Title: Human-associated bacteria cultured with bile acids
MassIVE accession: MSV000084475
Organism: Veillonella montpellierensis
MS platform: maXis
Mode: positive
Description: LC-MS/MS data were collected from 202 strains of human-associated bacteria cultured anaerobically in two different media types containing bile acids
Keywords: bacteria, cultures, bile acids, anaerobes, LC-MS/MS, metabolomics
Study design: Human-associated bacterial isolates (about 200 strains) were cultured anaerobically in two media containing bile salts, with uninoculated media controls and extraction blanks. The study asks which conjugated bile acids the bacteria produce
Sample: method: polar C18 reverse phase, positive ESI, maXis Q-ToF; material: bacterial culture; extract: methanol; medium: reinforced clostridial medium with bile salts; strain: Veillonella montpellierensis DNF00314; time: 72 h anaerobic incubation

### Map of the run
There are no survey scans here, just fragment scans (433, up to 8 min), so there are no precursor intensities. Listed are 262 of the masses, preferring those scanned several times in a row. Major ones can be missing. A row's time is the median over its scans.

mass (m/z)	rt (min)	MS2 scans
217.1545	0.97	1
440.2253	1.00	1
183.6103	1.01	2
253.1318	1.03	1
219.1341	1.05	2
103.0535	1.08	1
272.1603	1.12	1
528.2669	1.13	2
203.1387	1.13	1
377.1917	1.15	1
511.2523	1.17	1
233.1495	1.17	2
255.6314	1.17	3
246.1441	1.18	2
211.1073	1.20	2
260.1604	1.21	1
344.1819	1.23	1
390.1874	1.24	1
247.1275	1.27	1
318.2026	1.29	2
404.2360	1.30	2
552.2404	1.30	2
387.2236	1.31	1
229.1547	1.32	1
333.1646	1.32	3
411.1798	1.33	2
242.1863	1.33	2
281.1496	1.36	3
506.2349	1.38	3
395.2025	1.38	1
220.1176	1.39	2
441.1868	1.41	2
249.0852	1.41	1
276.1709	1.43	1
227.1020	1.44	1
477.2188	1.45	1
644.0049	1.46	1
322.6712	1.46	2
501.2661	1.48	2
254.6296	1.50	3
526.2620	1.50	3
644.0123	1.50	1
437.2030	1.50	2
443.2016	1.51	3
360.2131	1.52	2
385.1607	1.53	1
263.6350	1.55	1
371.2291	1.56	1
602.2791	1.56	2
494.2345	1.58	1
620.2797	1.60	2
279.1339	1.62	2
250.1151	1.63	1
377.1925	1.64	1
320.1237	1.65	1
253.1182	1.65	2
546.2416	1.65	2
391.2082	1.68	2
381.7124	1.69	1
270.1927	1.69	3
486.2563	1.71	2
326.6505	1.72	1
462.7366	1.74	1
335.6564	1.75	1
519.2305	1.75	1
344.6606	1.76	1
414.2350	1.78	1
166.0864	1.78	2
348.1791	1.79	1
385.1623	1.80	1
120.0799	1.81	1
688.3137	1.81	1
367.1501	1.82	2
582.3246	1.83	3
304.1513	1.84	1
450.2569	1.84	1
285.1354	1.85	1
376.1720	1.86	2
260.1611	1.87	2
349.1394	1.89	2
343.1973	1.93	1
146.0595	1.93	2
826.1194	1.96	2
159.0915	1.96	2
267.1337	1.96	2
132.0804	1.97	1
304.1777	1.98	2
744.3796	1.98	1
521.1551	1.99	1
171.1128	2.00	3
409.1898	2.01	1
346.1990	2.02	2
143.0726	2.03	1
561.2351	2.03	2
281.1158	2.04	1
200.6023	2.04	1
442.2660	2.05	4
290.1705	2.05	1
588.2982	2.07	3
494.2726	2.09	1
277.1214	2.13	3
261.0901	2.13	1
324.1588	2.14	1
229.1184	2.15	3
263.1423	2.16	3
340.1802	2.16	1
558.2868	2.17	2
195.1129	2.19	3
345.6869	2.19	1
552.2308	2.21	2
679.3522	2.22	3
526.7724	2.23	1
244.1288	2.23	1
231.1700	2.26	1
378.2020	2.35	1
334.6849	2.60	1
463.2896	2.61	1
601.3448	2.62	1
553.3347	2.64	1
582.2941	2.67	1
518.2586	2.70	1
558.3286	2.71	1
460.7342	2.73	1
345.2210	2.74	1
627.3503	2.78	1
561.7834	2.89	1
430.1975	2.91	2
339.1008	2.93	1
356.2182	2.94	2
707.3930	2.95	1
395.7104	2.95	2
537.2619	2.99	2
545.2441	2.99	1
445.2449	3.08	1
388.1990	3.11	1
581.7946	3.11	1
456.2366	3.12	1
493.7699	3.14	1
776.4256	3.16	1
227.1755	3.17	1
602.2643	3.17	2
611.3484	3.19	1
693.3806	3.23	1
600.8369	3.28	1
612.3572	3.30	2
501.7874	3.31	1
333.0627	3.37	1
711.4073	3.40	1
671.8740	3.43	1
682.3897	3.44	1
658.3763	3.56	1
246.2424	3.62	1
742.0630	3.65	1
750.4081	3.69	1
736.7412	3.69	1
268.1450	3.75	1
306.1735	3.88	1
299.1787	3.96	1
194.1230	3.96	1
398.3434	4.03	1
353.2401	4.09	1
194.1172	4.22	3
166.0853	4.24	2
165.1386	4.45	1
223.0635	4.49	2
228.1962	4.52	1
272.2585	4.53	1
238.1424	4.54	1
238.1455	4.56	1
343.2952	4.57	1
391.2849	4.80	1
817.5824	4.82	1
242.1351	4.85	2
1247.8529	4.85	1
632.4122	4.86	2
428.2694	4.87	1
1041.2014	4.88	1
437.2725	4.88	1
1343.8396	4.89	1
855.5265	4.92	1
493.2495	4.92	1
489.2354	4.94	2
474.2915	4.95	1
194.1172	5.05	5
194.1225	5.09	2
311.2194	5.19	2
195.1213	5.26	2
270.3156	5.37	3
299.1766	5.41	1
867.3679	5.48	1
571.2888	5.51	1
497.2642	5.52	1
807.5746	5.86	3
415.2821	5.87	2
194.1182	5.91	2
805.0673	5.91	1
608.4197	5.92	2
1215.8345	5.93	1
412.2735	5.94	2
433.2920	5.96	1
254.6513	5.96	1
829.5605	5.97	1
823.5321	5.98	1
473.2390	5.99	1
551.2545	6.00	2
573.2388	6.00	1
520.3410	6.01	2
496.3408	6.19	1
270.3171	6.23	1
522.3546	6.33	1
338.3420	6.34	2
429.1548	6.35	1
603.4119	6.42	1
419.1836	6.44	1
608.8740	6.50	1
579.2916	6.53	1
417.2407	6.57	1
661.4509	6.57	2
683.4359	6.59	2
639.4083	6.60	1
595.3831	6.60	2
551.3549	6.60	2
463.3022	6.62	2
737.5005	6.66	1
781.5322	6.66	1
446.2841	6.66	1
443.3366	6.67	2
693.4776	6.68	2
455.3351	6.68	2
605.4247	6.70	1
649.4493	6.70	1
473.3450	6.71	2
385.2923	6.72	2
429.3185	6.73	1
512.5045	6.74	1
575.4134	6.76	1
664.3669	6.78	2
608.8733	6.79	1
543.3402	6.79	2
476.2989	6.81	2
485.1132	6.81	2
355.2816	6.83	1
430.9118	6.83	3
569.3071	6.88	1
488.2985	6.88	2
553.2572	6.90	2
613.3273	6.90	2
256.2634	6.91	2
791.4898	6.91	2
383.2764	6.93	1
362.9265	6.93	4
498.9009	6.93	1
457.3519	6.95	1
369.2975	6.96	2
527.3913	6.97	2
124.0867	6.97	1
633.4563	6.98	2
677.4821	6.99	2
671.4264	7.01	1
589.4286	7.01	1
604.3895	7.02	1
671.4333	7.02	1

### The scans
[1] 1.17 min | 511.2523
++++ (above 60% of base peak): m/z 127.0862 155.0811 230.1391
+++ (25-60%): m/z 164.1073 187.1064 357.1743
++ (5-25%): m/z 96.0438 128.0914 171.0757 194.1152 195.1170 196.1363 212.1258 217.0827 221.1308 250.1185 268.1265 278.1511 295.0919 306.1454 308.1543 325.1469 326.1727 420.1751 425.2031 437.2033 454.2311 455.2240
Tentatively CC(NC(=O)C1CCCN1C(=O)CNC(=O)C1CC(O)CN1C(=O)C1CCCN1C(=O)CN)C(=O)O or a related isomer (C22H34N6O8, [M+H]+).
Peaks:
96.0438 = C5H6NO+
127.0862 = C6H11N2O+
155.0811 = C7H11N2O2+
164.1073 = C10H14NO+
171.0757 = C7H11N2O3+
212.1258 = C9H16N4O2+•
250.1185 = C12H16N3O3+
295.0919 = C13H15N2O6+
306.1454 = C15H20N3O4+
325.1469 = C9H21N6O7+
357.1743 = C10H25N6O8+
425.2031 = C19H29N4O7+ (loss of C3H6N2O)
437.2033 = C20H29N4O7+ (loss of C2H6N2O)
454.2311 = C20H32N5O7+ (loss of C2H3NO)
455.2240 = C19H31N6O7+ (loss of C3H4O)

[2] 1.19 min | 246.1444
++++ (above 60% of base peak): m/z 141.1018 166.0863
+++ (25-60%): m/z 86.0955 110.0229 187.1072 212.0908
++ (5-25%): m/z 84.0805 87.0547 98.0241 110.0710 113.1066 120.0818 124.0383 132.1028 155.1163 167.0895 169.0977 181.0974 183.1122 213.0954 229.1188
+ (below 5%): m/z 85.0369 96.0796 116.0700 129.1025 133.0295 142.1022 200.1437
Tentatively Asn-Leu, CC(C)CC(NC(=O)C(N)CC(N)=O)C(=O)O or a related isomer (C10H19N3O4, [M+H]+). Class: Carboxylic acids and derivatives.
Peaks:
84.0805 = C5H10N+
86.0955 = C5H12N+
87.0547 = C3H7N2O+
98.0241 = C4H4NO2+
110.0229 = C5H4NO2+
110.0710 = C5H8N3+
113.1066 = C6H13N2+
129.1025 = C6H13N2O+
132.1028 = C6H14NO2+
141.1018 = C7H13N2O+
166.0863 = C9H12NO2+
169.0977 = C8H13N2O2+ (loss of C2H7NO2)
181.0974 = C9H13N2O2+
183.1122 = C9H15N2O2+ (loss of CH5NO2)
187.1072 = C8H15N2O3+ (loss of C2H5NO)
229.1188 = C10H17N2O4+ (loss of NH3)
Chance of each structure for C10H19N3O4 [M+H]+:
Asn-Leu, CC(C)CC(NC(=O)C(N)CC(N)=O)C(=O)O (40%)
Asparaginyl-Isoleucine, CCC(C)C(NC(=O)C(N)CC(N)=O)C(=O)O (5%)
other (55%)

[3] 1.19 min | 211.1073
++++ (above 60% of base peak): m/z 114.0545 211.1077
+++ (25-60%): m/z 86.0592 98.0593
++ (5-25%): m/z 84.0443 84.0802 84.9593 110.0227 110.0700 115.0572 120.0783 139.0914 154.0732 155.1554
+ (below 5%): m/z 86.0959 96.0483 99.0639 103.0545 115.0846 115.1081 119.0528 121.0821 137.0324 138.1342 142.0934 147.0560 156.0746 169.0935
Tentatively Cyclic-Pro-hyp, O=C1C2CC(O)CN2C(=O)C2CCCN12 or a related isomer (C10H14N2O3, [M+H]+). Class: Carboxylic acids and derivatives.
Peaks:
84.0443 = C4H6NO+
84.0802 = C5H10N+
86.0592 = C4H8NO+
86.0959 = C5H12N+
98.0593 = C5H8NO+
103.0545 = C8H7+
110.0227 = C5H4NO2+
114.0545 = C5H8NO2+ (loss of C5H7NO)
147.0560 = C8H7N2O+
154.0732 = C7H10N2O2+•
211.1077 = C10H15N2O3+ (precursor)

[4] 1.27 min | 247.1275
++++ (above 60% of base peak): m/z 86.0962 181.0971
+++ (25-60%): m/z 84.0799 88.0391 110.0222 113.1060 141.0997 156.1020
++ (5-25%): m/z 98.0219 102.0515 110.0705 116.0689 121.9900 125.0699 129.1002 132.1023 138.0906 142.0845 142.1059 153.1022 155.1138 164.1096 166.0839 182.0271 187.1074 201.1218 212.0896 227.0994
[M+H]+ of C10H18N2O5; probably aspartylleucine, CC(C)CC(NC(=O)C(N)CC(=O)O)C(=O)O or a near isomer. Class: Carboxylic acids and derivatives.
Peaks:
84.0799 = C5H10N+
86.0962 = C5H12N+
88.0391 = C3H6NO2+
132.1023 = C6H14NO2+
138.0906 = C8H12NO+
153.1022 = C8H13N2O+ (loss of C2H6O4)
156.1020 = C8H14NO2+ (loss of C2H5NO3)
181.0971 = C9H13N2O2+
187.1074 = C8H15N2O3+ (loss of C2H4O2)
Chance of each structure for C10H18N2O5 [M+H]+:
aspartylleucine, CC(C)CC(NC(=O)C(N)CC(=O)O)C(=O)O (36%)
Asp-Ile, CCC(C)C(NC(=O)C(N)CC(=O)O)C(=O)O (4%)
other (60%)

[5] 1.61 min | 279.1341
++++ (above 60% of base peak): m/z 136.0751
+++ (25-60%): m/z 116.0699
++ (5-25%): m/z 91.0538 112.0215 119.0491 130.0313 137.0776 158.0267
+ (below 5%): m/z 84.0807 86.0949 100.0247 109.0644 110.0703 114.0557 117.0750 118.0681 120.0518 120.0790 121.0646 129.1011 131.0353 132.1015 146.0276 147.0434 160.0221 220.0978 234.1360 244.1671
C14H18N2O4, [M+H]+: tyrosyl-proline or an isomer (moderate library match). NC(Cc1ccc(O)cc1)C(=O)N1CCCC1C(=O)O.
Peaks:
84.0807 = C5H10N+
91.0538 = C7H7+
114.0557 = C5H8NO2+
116.0699 = C5H10NO2+
119.0491 = C8H7O+
121.0646 = C8H9O+
136.0751 = C8H10NO+
147.0434 = C9H7O2+

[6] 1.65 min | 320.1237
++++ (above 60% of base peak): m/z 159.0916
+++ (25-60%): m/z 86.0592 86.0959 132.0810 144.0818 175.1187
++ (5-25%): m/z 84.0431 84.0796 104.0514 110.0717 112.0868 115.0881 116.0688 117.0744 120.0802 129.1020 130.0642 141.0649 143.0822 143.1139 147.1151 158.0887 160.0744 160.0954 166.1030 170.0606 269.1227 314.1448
Tentatively Tryptophyl-Aspartate, NC(Cc1c[nH]c2ccccc12)C(=O)NC(CC(=O)O)C(=O)O or a related isomer (C15H17N3O5, [M+H]+).
Peaks:
86.0592 = C4H8NO+
86.0959 = C5H12N+
110.0717 = C5H8N3+
112.0868 = C5H10N3+
120.0802 = C8H10N+
129.1020 = C6H13N2O+
130.0642 = C9H8N+
132.0810 = C9H10N+
141.0649 = C6H9N2O2+
143.0822 = C6H11N2O2+
159.0916 = C10H11N2+
170.0606 = C11H8NO+

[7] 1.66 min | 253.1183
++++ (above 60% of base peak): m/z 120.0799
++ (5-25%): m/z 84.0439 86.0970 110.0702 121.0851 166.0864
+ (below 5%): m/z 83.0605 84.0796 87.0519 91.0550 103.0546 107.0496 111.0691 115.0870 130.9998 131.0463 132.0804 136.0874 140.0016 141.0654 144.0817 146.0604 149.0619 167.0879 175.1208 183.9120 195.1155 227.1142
Tentatively Ser-phe, NC(CO)C(=O)NC(Cc1ccccc1)C(=O)O or a related isomer (C12H16N2O4, [M+H]+).
Peaks:
83.0605 = C4H7N2+
84.0439 = C4H6NO+
86.0970 = C5H12N+
120.0799 = C8H10N+
166.0864 = C9H12NO2+ (loss of C3H5NO2)

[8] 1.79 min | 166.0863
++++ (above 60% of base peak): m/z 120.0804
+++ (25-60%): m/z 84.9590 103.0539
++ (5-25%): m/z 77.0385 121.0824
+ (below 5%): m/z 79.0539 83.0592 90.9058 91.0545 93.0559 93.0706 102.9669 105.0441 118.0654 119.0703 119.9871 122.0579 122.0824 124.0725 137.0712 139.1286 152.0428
[M+H]+ of C9H11NO2, probably Phenylalanine, NC(Cc1ccccc1)C(=O)O. Class: Carboxylic acids and derivatives.
Peaks:
77.0385 = C6H5+ phenyl
103.0539 = C8H7+ (loss of CH5NO2)
120.0804 = C8H10N+ phenylalanine immonium
Chance of each structure for C9H11NO2 [M+H]+:
Phenylalanine, NC(Cc1ccccc1)C(=O)O (88%)
other (12%)

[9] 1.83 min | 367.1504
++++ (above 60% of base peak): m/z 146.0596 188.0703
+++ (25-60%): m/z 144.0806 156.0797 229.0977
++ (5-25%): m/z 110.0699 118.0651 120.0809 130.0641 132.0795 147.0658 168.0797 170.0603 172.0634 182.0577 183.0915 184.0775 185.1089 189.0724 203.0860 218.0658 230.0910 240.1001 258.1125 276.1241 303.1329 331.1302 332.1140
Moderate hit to 1-beta-D-Glucopyranosyl-L-tryptophan, NC(Cc1cn(C2OC(CO)C(O)C(O)C2O)c2ccccc12)C(=O)O; C17H22N2O7 as [M+H]+. The formula is firmer than the structure. Compound class: Nucleosides, nucleotides, and analogues > Nucleoside and nucleotide analogues.
Peaks:
118.0651 = C8H8N+
130.0641 = C9H8N+
144.0806 = C10H10N+
146.0596 = C9H8NO+
170.0603 = C11H8NO+
172.0634 = C10H8N2O+•
183.0915 = C12H11N2+
188.0703 = C11H10NO2+
218.0658 = C8H12NO6+
229.0977 = C13H13N2O2+
258.1125 = C15H16NO3+
276.1241 = C15H18NO4+ (loss of C2H5NO3)
303.1329 = C16H19N2O4+ (loss of CH2O2 + H2O)
332.1140 = C17H18NO6+ (loss of H2O + NH3)

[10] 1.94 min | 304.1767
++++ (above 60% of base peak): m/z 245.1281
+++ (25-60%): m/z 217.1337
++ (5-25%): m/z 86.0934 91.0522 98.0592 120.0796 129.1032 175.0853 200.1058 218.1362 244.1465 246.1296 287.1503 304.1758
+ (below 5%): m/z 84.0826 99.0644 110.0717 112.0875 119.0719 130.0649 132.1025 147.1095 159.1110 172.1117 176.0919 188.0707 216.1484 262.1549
[M+H]+ of C15H21N5O2; probably N=C(N)NCCCC1NC(=O)C(Cc2ccccc2)NC1=O or a near isomer. Class: Carboxylic acids and derivatives.
Peaks:
98.0592 = C5H8NO+
132.1025 = C6H14NO2+
175.0853 = C8H9N5+•
217.1337 = C13H17N2O+ (loss of C2H5N3O)
245.1281 = C14H17N2O2+ (loss of CH5N3)
287.1503 = C15H19N4O2+ (loss of NH3)
304.1758 = C15H22N5O2+ (precursor)

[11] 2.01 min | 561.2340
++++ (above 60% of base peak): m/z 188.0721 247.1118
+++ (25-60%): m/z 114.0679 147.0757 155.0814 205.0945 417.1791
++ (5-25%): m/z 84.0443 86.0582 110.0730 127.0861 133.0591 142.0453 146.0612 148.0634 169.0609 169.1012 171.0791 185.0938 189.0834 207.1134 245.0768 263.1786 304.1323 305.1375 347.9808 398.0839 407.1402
[M+NH4]+ of C23H34N3O10P; probably phosphoramidon, CC(C)CC(NP(=O)(O)OC1OC(C)C(O)C(O)C1O)C(=O)NC(Cc1c[nH]c2ccccc12)C(=O)O or a near isomer. This scan alone may not settle the call.
Peaks:
84.0443 = C4H6NO+
127.0861 = C6H11N2O+
147.0757 = C5H11N2O3+
155.0814 = C7H11N2O2+
169.0609 = C7H9N2O3+
169.1012 = C13H13+
185.0938 = C6H18O4P+
245.0768 = C9H13N2O6+
263.1786 = C20H23+
Chance of each structure for C23H34N3O10P [M+NH4]+:
phosphoramidon, CC(C)CC(NP(=O)(O)OC1OC(C)C(O)C(O)C1O)C(=O)NC(Cc1c[nH]c2ccccc12)C(=O)O (40%)
other (60%)

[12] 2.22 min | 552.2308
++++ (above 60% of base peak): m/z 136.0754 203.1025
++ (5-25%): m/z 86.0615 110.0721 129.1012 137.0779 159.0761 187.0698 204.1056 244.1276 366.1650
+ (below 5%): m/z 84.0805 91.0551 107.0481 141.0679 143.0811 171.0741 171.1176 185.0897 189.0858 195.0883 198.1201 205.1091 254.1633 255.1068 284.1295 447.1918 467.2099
Tentatively CC(NC(=O)C(N)CC(=O)O)C(=O)NC(Cc1ccc(O)cc1)C(=O)N1CCCC1C(=O)NC(CO)C(=O)O or a related isomer (C24H33N5O10, [M+H]+). Class: Polypeptides.
Peaks:
110.0721 = C5H8N3+
136.0754 = C8H10NO+
143.0811 = C6H11N2O2+
159.0761 = C6H11N2O3+
171.1176 = C13H15+
203.1025 = C8H15N2O4+
366.1650 = C17H24N3O6+
Chance of each structure for C24H33N5O10 [M+H]+:
CC(NC(=O)C(N)CC(=O)O)C(=O)NC(Cc1ccc(O)cc1)C(=O)N1CCCC1C(=O)NC(CO)C(=O)O (7%)
NCC(=O)NC(CCC(=O)O)C(=O)NC(Cc1ccc(O)cc1)C(=O)N1CCCC1C(=O)NC(CO)C(=O)O (in silico) (3%)
other (90%)

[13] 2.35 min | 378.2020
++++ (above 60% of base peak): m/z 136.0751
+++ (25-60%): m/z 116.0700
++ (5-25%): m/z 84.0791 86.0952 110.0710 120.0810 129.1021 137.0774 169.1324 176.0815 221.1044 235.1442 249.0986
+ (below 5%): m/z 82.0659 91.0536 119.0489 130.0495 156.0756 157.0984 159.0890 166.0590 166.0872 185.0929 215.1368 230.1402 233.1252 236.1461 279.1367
Tentatively Tyr-Val-Pro, CC(C)C(NC(=O)C(N)Cc1ccc(O)cc1)C(=O)N1CCCC1C(=O)O or a related isomer (C19H27N3O5, [M+H]+). Class: Carboxylic acids and derivatives.
Peaks:
110.0710 = C5H8N3+
116.0700 = C5H10NO2+
120.0810 = C8H10N+
129.1021 = C6H13N2O+
136.0751 = C8H10NO+
176.0815 = C9H10N3O+
221.1044 = C12H15NO3+•
235.1442 = C13H19N2O2+

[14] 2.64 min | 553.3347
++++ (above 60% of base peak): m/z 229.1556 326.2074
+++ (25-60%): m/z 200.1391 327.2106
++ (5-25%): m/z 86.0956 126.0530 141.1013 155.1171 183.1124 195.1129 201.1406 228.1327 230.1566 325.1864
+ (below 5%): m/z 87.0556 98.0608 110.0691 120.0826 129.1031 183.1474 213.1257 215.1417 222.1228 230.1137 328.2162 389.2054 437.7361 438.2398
Tentatively CCC(C)C(NC(=O)C(N)CC(N)=O)C(=O)N1CCCC1C(=O)N1CCCC1C(=O)NC(CC(C)C)C(=O)O or a related isomer (C26H44N6O7, [M+H]+). Class: Polypeptides.
Peaks:
86.0956 = C5H12N+
141.1013 = C7H13N2O+
155.1171 = C8H15N2O+
183.1124 = C9H15N2O2+
195.1129 = C10H15N2O2+
200.1391 = C9H18N3O2+
229.1556 = C11H21N2O3+
325.1864 = C15H25N4O4+
326.2074 = C16H28N3O4+
438.2398 = C25H32N3O4+

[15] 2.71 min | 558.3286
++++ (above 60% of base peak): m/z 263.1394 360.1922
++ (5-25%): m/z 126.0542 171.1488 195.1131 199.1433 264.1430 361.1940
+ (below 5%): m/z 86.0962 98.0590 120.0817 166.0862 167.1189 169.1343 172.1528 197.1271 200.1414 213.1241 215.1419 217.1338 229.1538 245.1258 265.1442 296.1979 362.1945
[M+H]+ of C29H43N5O6; probably CC(C)C(N)C(=O)NC(C(=O)N1CCCC1C(=O)N1CCCC1C(=O)NC(Cc1ccccc1)C(=O)O)C(C)C or a near isomer. Class: Polypeptides.
Peaks:
126.0542 = C6H8NO2+
171.1488 = C9H19N2O+
195.1131 = C10H15N2O2+
199.1433 = C10H19N2O2+
263.1394 = C14H19N2O3+
360.1922 = C19H26N3O4+

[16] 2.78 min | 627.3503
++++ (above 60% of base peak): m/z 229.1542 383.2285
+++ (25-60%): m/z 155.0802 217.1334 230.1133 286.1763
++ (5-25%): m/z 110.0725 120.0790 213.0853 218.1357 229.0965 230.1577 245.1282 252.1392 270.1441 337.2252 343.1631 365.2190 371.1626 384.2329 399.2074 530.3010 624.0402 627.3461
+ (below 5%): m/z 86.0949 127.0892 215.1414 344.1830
Tentatively Isoleucine, L-prolyl-phenylalanyl-prolylglycyl-prolyl-, CCC(C)C(NC(=O)C1CCCN1C(=O)CNC(=O)C1CCCN1C(=O)C(Cc1ccccc1)NC(=O)C1CCCN1)C(=O)O or a related isomer (C32H46N6O7, [M+H]+). Class: Polypeptides.
Peaks:
155.0802 = C5H9N5O+•
217.1334 = C13H17N2O+
229.0965 = C13H13N2O2+
229.1542 = C11H21N2O3+
230.1133 = C9H16N3O4+
245.1282 = C14H17N2O2+
252.1392 = C17H18NO+
270.1441 = C12H20N3O4+
286.1763 = C13H24N3O4+
365.2190 = C18H29N4O4+
383.2285 = C18H31N4O5+
627.3461 = C32H47N6O7+ (precursor)

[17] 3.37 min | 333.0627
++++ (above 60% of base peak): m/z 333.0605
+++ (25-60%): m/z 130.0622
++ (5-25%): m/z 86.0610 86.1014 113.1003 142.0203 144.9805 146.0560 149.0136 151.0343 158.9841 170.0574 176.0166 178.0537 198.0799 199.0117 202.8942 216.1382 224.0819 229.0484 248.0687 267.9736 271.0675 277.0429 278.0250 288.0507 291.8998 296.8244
Tentatively Sulfadimethoxine, COc1cc(NS(=O)(=O)c2ccc(N)cc2)nc(OC)n1 (C12H14N4O4S, [M+Na]+). This ion alone may not settle the call.
Peaks:
130.0622 = C7H9NNa+
142.0203 = C5H6N2OS+•
146.0560 = C4H8N3O3+
158.9841 = C2H4N2NaO3S+
170.0574 = C9H9NNaO+
176.0166 = C9H6NOS+
178.0537 = C6H12NO3S+
271.0675 = C12H12N2NaO4+ (loss of H2N2S)
333.0605 = C12H14N4NaO4S+ (precursor)

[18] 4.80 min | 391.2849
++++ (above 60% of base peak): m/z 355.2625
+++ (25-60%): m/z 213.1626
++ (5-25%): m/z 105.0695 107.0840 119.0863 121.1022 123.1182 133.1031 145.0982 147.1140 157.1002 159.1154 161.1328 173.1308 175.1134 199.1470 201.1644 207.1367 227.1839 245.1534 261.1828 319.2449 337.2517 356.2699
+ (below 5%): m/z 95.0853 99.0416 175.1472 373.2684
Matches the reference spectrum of cholic acid. Formula C24H40O5, ion [M+H-H2O]+, structure CC(CCC(=O)O)C1CCC2C3C(O)CC4CC(O)CCC4(C)C3CC(O)C12C. The spectrum does not separate it from 1beta,3alpha,7alpha-Trihydroxy-5beta-cholan-24-oic Acid (CC(CCC(=O)O)C1CCC2C3C(O)CC4CC(O)CC(O)C4(C)C3CCC12C). Class: Lipids and lipid-like molecules > Steroids and steroid derivatives.
Peaks:
95.0853 = C7H11+
105.0695 = C8H9+
119.0863 = C9H11+
157.1002 = C12H13+
161.1328 = C12H17+
175.1472 = C13H19+
199.1470 = C15H19+
201.1644 = C15H21+
207.1367 = C13H19O2+
213.1626 = C16H21+
245.1534 = C16H21O2+
337.2517 = C24H33O+ (loss of 3 H2O)
355.2625 = C24H35O2+ (loss of 2 H2O)
356.2699 = C24H36O2+•

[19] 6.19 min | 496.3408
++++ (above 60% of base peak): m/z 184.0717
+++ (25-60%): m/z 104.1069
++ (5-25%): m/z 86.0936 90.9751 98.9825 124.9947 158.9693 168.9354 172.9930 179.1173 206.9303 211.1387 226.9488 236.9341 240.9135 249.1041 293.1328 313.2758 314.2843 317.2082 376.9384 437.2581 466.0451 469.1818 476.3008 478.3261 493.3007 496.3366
Level 3: LPC 16:0 | C24H50NO7P | [M+H]+.
Peaks:
104.1069 = C5H14NO+
158.9693 = CH4O7P+
313.2758 = C22H35N+•
314.2843 = C22H36N+
496.3366 = C24H51NO7P+ (precursor)

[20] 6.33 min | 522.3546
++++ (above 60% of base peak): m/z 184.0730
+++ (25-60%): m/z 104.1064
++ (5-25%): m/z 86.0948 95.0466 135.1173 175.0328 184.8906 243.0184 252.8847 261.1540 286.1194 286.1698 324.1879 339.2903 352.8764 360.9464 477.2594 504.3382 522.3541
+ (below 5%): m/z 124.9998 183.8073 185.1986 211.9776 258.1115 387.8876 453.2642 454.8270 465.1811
Fragments are those of a lysophosphatidylcholine. Mass fits LPC 18:1, C26H52NO7P, as [M+H]+. Double-bond position and branching are not determined.
Peaks:
104.1064 = C5H14NO+
124.9998 = C2H6O4P+
135.1173 = C10H15+
184.0730 = C5H15NO4P+
286.1194 = C13H21NO4P+
339.2903 = C21H39O3+
522.3541 = C26H53NO7P+ (precursor)

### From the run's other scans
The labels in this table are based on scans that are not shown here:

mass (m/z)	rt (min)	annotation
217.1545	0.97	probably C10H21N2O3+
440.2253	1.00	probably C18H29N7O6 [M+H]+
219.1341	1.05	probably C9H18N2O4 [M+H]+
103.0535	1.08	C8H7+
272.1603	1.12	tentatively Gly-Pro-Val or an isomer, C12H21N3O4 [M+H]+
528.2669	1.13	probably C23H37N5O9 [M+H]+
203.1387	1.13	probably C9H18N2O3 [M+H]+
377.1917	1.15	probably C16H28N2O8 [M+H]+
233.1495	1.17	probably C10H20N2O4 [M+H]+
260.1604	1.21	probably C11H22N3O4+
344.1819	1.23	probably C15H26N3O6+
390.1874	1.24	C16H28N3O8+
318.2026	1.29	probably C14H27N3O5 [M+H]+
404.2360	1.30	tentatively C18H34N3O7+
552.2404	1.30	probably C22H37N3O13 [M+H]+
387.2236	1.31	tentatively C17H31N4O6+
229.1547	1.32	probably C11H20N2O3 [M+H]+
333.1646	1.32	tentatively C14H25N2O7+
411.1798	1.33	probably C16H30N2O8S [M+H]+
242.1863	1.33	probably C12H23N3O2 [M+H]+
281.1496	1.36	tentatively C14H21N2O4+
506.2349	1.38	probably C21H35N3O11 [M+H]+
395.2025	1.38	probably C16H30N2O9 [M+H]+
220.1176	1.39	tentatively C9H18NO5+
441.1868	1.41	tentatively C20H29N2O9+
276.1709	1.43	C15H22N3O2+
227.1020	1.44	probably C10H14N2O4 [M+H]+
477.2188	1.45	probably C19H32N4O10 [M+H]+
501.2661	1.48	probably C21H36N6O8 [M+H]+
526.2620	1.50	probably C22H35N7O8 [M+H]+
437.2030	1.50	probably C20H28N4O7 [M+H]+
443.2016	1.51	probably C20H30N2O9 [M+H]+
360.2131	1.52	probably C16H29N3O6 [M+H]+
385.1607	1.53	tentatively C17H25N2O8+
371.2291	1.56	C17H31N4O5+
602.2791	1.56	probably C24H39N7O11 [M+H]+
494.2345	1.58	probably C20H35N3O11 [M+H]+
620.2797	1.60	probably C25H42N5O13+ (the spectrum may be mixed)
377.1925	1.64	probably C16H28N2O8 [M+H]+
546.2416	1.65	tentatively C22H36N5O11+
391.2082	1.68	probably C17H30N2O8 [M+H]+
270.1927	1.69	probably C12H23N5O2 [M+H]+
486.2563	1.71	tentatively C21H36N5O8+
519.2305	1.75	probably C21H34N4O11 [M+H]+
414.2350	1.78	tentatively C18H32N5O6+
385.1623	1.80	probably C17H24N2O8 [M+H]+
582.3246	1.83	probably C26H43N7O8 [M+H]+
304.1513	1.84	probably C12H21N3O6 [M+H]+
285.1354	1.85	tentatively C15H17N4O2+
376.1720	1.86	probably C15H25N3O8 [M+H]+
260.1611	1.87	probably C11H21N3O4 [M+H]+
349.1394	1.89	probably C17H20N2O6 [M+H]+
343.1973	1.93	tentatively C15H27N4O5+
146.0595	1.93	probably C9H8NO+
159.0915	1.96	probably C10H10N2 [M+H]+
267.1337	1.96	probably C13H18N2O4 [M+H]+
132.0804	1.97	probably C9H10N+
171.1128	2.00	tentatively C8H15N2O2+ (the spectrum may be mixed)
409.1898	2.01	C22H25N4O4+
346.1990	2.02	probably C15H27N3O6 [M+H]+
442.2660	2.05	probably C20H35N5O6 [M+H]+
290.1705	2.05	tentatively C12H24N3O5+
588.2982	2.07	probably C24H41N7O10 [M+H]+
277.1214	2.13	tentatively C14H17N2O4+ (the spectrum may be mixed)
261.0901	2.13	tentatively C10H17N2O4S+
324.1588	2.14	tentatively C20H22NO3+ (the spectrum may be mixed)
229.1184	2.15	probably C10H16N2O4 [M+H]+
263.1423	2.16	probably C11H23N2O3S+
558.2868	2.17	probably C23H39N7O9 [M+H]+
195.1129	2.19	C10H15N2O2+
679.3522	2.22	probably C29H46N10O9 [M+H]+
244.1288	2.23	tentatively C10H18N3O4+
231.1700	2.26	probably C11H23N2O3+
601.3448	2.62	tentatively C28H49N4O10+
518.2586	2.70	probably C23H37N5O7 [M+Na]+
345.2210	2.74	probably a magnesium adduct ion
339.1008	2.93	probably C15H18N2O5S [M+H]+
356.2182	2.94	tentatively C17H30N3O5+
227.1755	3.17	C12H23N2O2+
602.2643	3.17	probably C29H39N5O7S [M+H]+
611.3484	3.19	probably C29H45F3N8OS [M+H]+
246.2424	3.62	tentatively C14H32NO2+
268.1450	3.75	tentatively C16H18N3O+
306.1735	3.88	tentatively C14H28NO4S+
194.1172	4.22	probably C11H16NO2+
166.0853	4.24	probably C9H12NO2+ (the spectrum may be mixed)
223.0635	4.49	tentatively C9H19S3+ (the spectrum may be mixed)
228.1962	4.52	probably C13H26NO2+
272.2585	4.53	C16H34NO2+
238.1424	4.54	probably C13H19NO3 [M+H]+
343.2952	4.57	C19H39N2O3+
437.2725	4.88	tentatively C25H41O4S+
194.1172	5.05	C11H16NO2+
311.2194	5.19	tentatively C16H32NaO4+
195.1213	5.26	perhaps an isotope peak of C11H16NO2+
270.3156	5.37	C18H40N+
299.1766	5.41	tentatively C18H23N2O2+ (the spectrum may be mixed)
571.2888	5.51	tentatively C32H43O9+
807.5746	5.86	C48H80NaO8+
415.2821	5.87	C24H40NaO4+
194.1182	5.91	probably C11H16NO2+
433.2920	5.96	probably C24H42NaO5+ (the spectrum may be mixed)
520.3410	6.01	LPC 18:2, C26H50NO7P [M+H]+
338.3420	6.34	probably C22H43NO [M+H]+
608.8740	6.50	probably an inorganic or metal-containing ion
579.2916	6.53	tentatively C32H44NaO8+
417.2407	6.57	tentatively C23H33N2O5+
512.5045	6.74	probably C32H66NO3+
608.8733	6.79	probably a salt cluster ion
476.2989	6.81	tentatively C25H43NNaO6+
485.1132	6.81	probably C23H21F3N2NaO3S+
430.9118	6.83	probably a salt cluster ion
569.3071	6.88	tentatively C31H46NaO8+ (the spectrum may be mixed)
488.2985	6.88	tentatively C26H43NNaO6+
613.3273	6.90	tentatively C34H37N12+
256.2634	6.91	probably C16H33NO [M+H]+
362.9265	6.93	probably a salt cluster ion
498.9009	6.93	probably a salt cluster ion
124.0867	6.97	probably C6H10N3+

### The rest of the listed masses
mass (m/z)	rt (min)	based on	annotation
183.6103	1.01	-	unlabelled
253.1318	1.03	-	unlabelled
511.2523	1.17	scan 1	tentatively CC(NC(=O)C1CCCN1C(=O)CNC(=O)C1CC(O)CN1C(=O)C1CCCN1C(=O)CN)C(=O)O or an isomer, C22H34N6O8 [M+H]+
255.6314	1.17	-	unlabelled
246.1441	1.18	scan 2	tentatively Asn-Leu or an isomer, C10H19N3O4 [M+H]+
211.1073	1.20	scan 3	tentatively Cyclic-Pro-hyp or an isomer, C10H14N2O3 [M+H]+
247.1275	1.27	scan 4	likely aspartylleucine or an isomer, C10H18N2O5 [M+H]+
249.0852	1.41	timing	probably [M+Na]+ of the molecule that gives 227.1020 (C10H14N2O4)
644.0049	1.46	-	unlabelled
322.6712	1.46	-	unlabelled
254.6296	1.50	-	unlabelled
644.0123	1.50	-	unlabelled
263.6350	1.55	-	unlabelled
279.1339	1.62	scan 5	tentatively tyrosyl-proline or an isomer, C14H18N2O4 [M+H]+
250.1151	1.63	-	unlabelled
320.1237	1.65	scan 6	tentatively Tryptophyl-Aspartate or an isomer, C15H17N3O5 [M+H]+
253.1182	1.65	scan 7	tentatively Ser-phe or an isomer, C12H16N2O4 [M+H]+
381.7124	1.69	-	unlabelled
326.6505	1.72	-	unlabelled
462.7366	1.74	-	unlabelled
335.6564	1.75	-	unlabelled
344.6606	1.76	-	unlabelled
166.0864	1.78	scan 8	likely Phenylalanine, C9H11NO2 [M+H]+
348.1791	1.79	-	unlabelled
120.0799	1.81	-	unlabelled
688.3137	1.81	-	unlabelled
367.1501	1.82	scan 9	tentatively 1-beta-D-Glucopyranosyl-L-tryptophan or an isomer, C17H22N2O7 [M+H]+
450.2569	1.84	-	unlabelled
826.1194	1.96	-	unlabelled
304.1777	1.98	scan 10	likely N=C(N)NCCCC1NC(=O)C(Cc2ccccc2)NC1=O or an isomer, C15H21N5O2 [M+H]+
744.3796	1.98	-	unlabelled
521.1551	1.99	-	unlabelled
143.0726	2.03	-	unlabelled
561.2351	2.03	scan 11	likely phosphoramidon or an isomer, C23H34N3O10P [M+NH4]+
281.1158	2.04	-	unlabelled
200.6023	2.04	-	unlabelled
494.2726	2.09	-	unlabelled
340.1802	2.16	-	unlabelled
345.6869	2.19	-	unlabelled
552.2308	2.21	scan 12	tentatively CC(NC(=O)C(N)CC(=O)O)C(=O)NC(Cc1ccc(O)cc1)C(=O)N1CCCC1C(=O)NC(CO)C(=O)O or an isomer, C24H33N5O10 [M+H]+
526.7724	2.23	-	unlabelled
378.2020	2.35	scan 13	tentatively Tyr-Val-Pro or an isomer, C19H27N3O5 [M+H]+
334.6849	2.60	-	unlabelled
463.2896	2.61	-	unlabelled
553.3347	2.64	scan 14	tentatively CCC(C)C(NC(=O)C(N)CC(N)=O)C(=O)N1CCCC1C(=O)N1CCCC1C(=O)NC(CC(C)C)C(=O)O or an isomer, C26H44N6O7 [M+H]+
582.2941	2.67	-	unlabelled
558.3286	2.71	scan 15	likely CC(C)C(N)C(=O)NC(C(=O)N1CCCC1C(=O)N1CCCC1C(=O)NC(Cc1ccccc1)C(=O)O)C(C)C or an isomer, C29H43N5O6 [M+H]+
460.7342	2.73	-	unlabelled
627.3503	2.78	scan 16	tentatively Isoleucine, L-prolyl-phenylalanyl-prolylglycyl-prolyl- or an isomer, C32H46N6O7 [M+H]+
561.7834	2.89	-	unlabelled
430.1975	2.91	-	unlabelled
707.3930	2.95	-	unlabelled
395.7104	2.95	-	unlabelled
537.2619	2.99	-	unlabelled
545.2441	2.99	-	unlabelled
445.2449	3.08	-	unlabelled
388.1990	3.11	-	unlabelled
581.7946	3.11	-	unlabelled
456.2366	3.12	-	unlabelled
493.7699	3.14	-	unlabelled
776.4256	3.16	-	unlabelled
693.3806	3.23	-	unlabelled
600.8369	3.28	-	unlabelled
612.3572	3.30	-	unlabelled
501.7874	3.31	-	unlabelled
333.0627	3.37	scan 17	tentatively Sulfadimethoxine, C12H14N4O4S [M+Na]+, often an added standard
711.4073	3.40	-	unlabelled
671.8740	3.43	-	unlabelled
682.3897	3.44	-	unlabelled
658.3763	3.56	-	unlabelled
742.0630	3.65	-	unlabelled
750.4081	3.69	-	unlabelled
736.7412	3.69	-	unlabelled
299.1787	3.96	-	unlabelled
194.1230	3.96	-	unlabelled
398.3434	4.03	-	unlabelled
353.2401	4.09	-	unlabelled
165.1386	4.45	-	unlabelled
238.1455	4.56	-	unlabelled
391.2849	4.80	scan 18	putatively cholic acid or an isomer, C24H40O5 [M+H-H2O]+
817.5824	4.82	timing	probably [2M+H]+ of the molecule that gives 391.2849 (putatively cholic acid or an isomer)
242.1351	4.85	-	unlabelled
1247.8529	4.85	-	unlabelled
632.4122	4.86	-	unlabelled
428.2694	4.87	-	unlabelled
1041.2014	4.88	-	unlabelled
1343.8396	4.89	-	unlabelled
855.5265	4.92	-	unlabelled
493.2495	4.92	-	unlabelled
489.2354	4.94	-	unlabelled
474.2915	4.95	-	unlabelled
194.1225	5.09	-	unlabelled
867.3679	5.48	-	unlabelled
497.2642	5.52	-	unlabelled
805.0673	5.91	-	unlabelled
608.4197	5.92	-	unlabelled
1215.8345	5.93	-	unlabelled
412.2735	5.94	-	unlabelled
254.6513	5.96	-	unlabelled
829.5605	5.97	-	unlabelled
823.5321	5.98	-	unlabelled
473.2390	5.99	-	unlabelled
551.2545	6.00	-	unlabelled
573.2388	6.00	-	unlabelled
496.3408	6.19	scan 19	LPC 16:0, C24H50NO7P [M+H]+
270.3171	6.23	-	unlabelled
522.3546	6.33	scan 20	LPC 18:1, C26H52NO7P [M+H]+
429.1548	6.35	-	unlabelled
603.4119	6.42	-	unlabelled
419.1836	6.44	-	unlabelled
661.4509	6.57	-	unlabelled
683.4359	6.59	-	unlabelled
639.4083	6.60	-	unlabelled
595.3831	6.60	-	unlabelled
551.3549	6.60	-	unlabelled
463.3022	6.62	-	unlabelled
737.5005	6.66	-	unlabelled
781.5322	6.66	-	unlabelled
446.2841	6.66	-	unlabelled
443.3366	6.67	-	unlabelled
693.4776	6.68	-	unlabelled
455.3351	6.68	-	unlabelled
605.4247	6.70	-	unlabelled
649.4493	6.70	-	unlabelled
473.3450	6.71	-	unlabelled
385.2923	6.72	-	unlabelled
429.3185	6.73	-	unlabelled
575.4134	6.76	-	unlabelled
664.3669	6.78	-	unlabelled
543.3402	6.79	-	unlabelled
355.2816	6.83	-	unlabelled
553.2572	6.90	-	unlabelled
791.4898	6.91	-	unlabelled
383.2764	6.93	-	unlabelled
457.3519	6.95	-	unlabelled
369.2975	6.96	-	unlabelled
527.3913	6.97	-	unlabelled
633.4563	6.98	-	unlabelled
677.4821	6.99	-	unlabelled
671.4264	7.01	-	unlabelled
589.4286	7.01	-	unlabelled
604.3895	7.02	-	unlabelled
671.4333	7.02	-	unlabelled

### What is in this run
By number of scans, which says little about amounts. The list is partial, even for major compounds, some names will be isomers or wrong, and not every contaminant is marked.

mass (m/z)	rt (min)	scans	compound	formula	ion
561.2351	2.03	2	likely phosphoramidon or an isomer	C23H34N3O10P	[M+NH4]+
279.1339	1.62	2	tentatively tyrosyl-proline or an isomer	C14H18N2O4	[M+H]+
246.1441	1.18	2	tentatively Asn-Leu or an isomer	C10H19N3O4	[M+H]+
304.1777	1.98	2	likely N=C(N)NCCCC1NC(=O)C(Cc2ccccc2)NC1=O or an isomer	C15H21N5O2	[M+H]+
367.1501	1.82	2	tentatively 1-beta-D-Glucopyranosyl-L-tryptophan or an isomer	C17H22N2O7	[M+H]+
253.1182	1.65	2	tentatively Ser-phe or an isomer	C12H16N2O4	[M+H]+
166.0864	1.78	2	likely Phenylalanine	C9H11NO2	[M+H]+
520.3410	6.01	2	LPC 18:2	C26H50NO7P	[M+H]+
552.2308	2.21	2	tentatively CC(NC(=O)C(N)CC(=O)O)C(=O)NC(Cc1ccc(O)cc1)C(=O)N1CCCC1C(=O)NC(CO)C(=O)O or an isomer	C24H33N5O10	[M+H]+
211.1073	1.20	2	tentatively Cyclic-Pro-hyp or an isomer	C10H14N2O3	[M+H]+
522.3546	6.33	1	LPC 18:1	C26H52NO7P	[M+H]+
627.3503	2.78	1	tentatively Isoleucine, L-prolyl-phenylalanyl-prolylglycyl-prolyl- or an isomer	C32H46N6O7	[M+H]+
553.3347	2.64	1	tentatively CCC(C)C(NC(=O)C(N)CC(N)=O)C(=O)N1CCCC1C(=O)N1CCCC1C(=O)NC(CC(C)C)C(=O)O or an isomer	C26H44N6O7	[M+H]+
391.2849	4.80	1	putatively cholic acid or an isomer	C24H40O5	[M+H-H2O]+
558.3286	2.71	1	likely CC(C)C(N)C(=O)NC(C(=O)N1CCCC1C(=O)N1CCCC1C(=O)NC(Cc1ccccc1)C(=O)O)C(C)C or an isomer	C29H43N5O6	[M+H]+
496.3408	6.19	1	LPC 16:0	C24H50NO7P	[M+H]+
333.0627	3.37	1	tentatively Sulfadimethoxine, often an added standard	C12H14N4O4S	[M+Na]+
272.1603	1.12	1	tentatively Gly-Pro-Val or an isomer	C12H21N3O4	[M+H]+
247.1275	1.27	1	likely aspartylleucine or an isomer	C10H18N2O5	[M+H]+
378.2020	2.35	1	tentatively Tyr-Val-Pro or an isomer	C19H27N3O5	[M+H]+
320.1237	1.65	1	tentatively Tryptophyl-Aspartate or an isomer	C15H17N3O5	[M+H]+
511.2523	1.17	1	tentatively CC(NC(=O)C1CCCN1C(=O)CNC(=O)C1CC(O)CN1C(=O)C1CCCN1C(=O)CN)C(=O)O or an isomer	C22H34N6O8	[M+H]+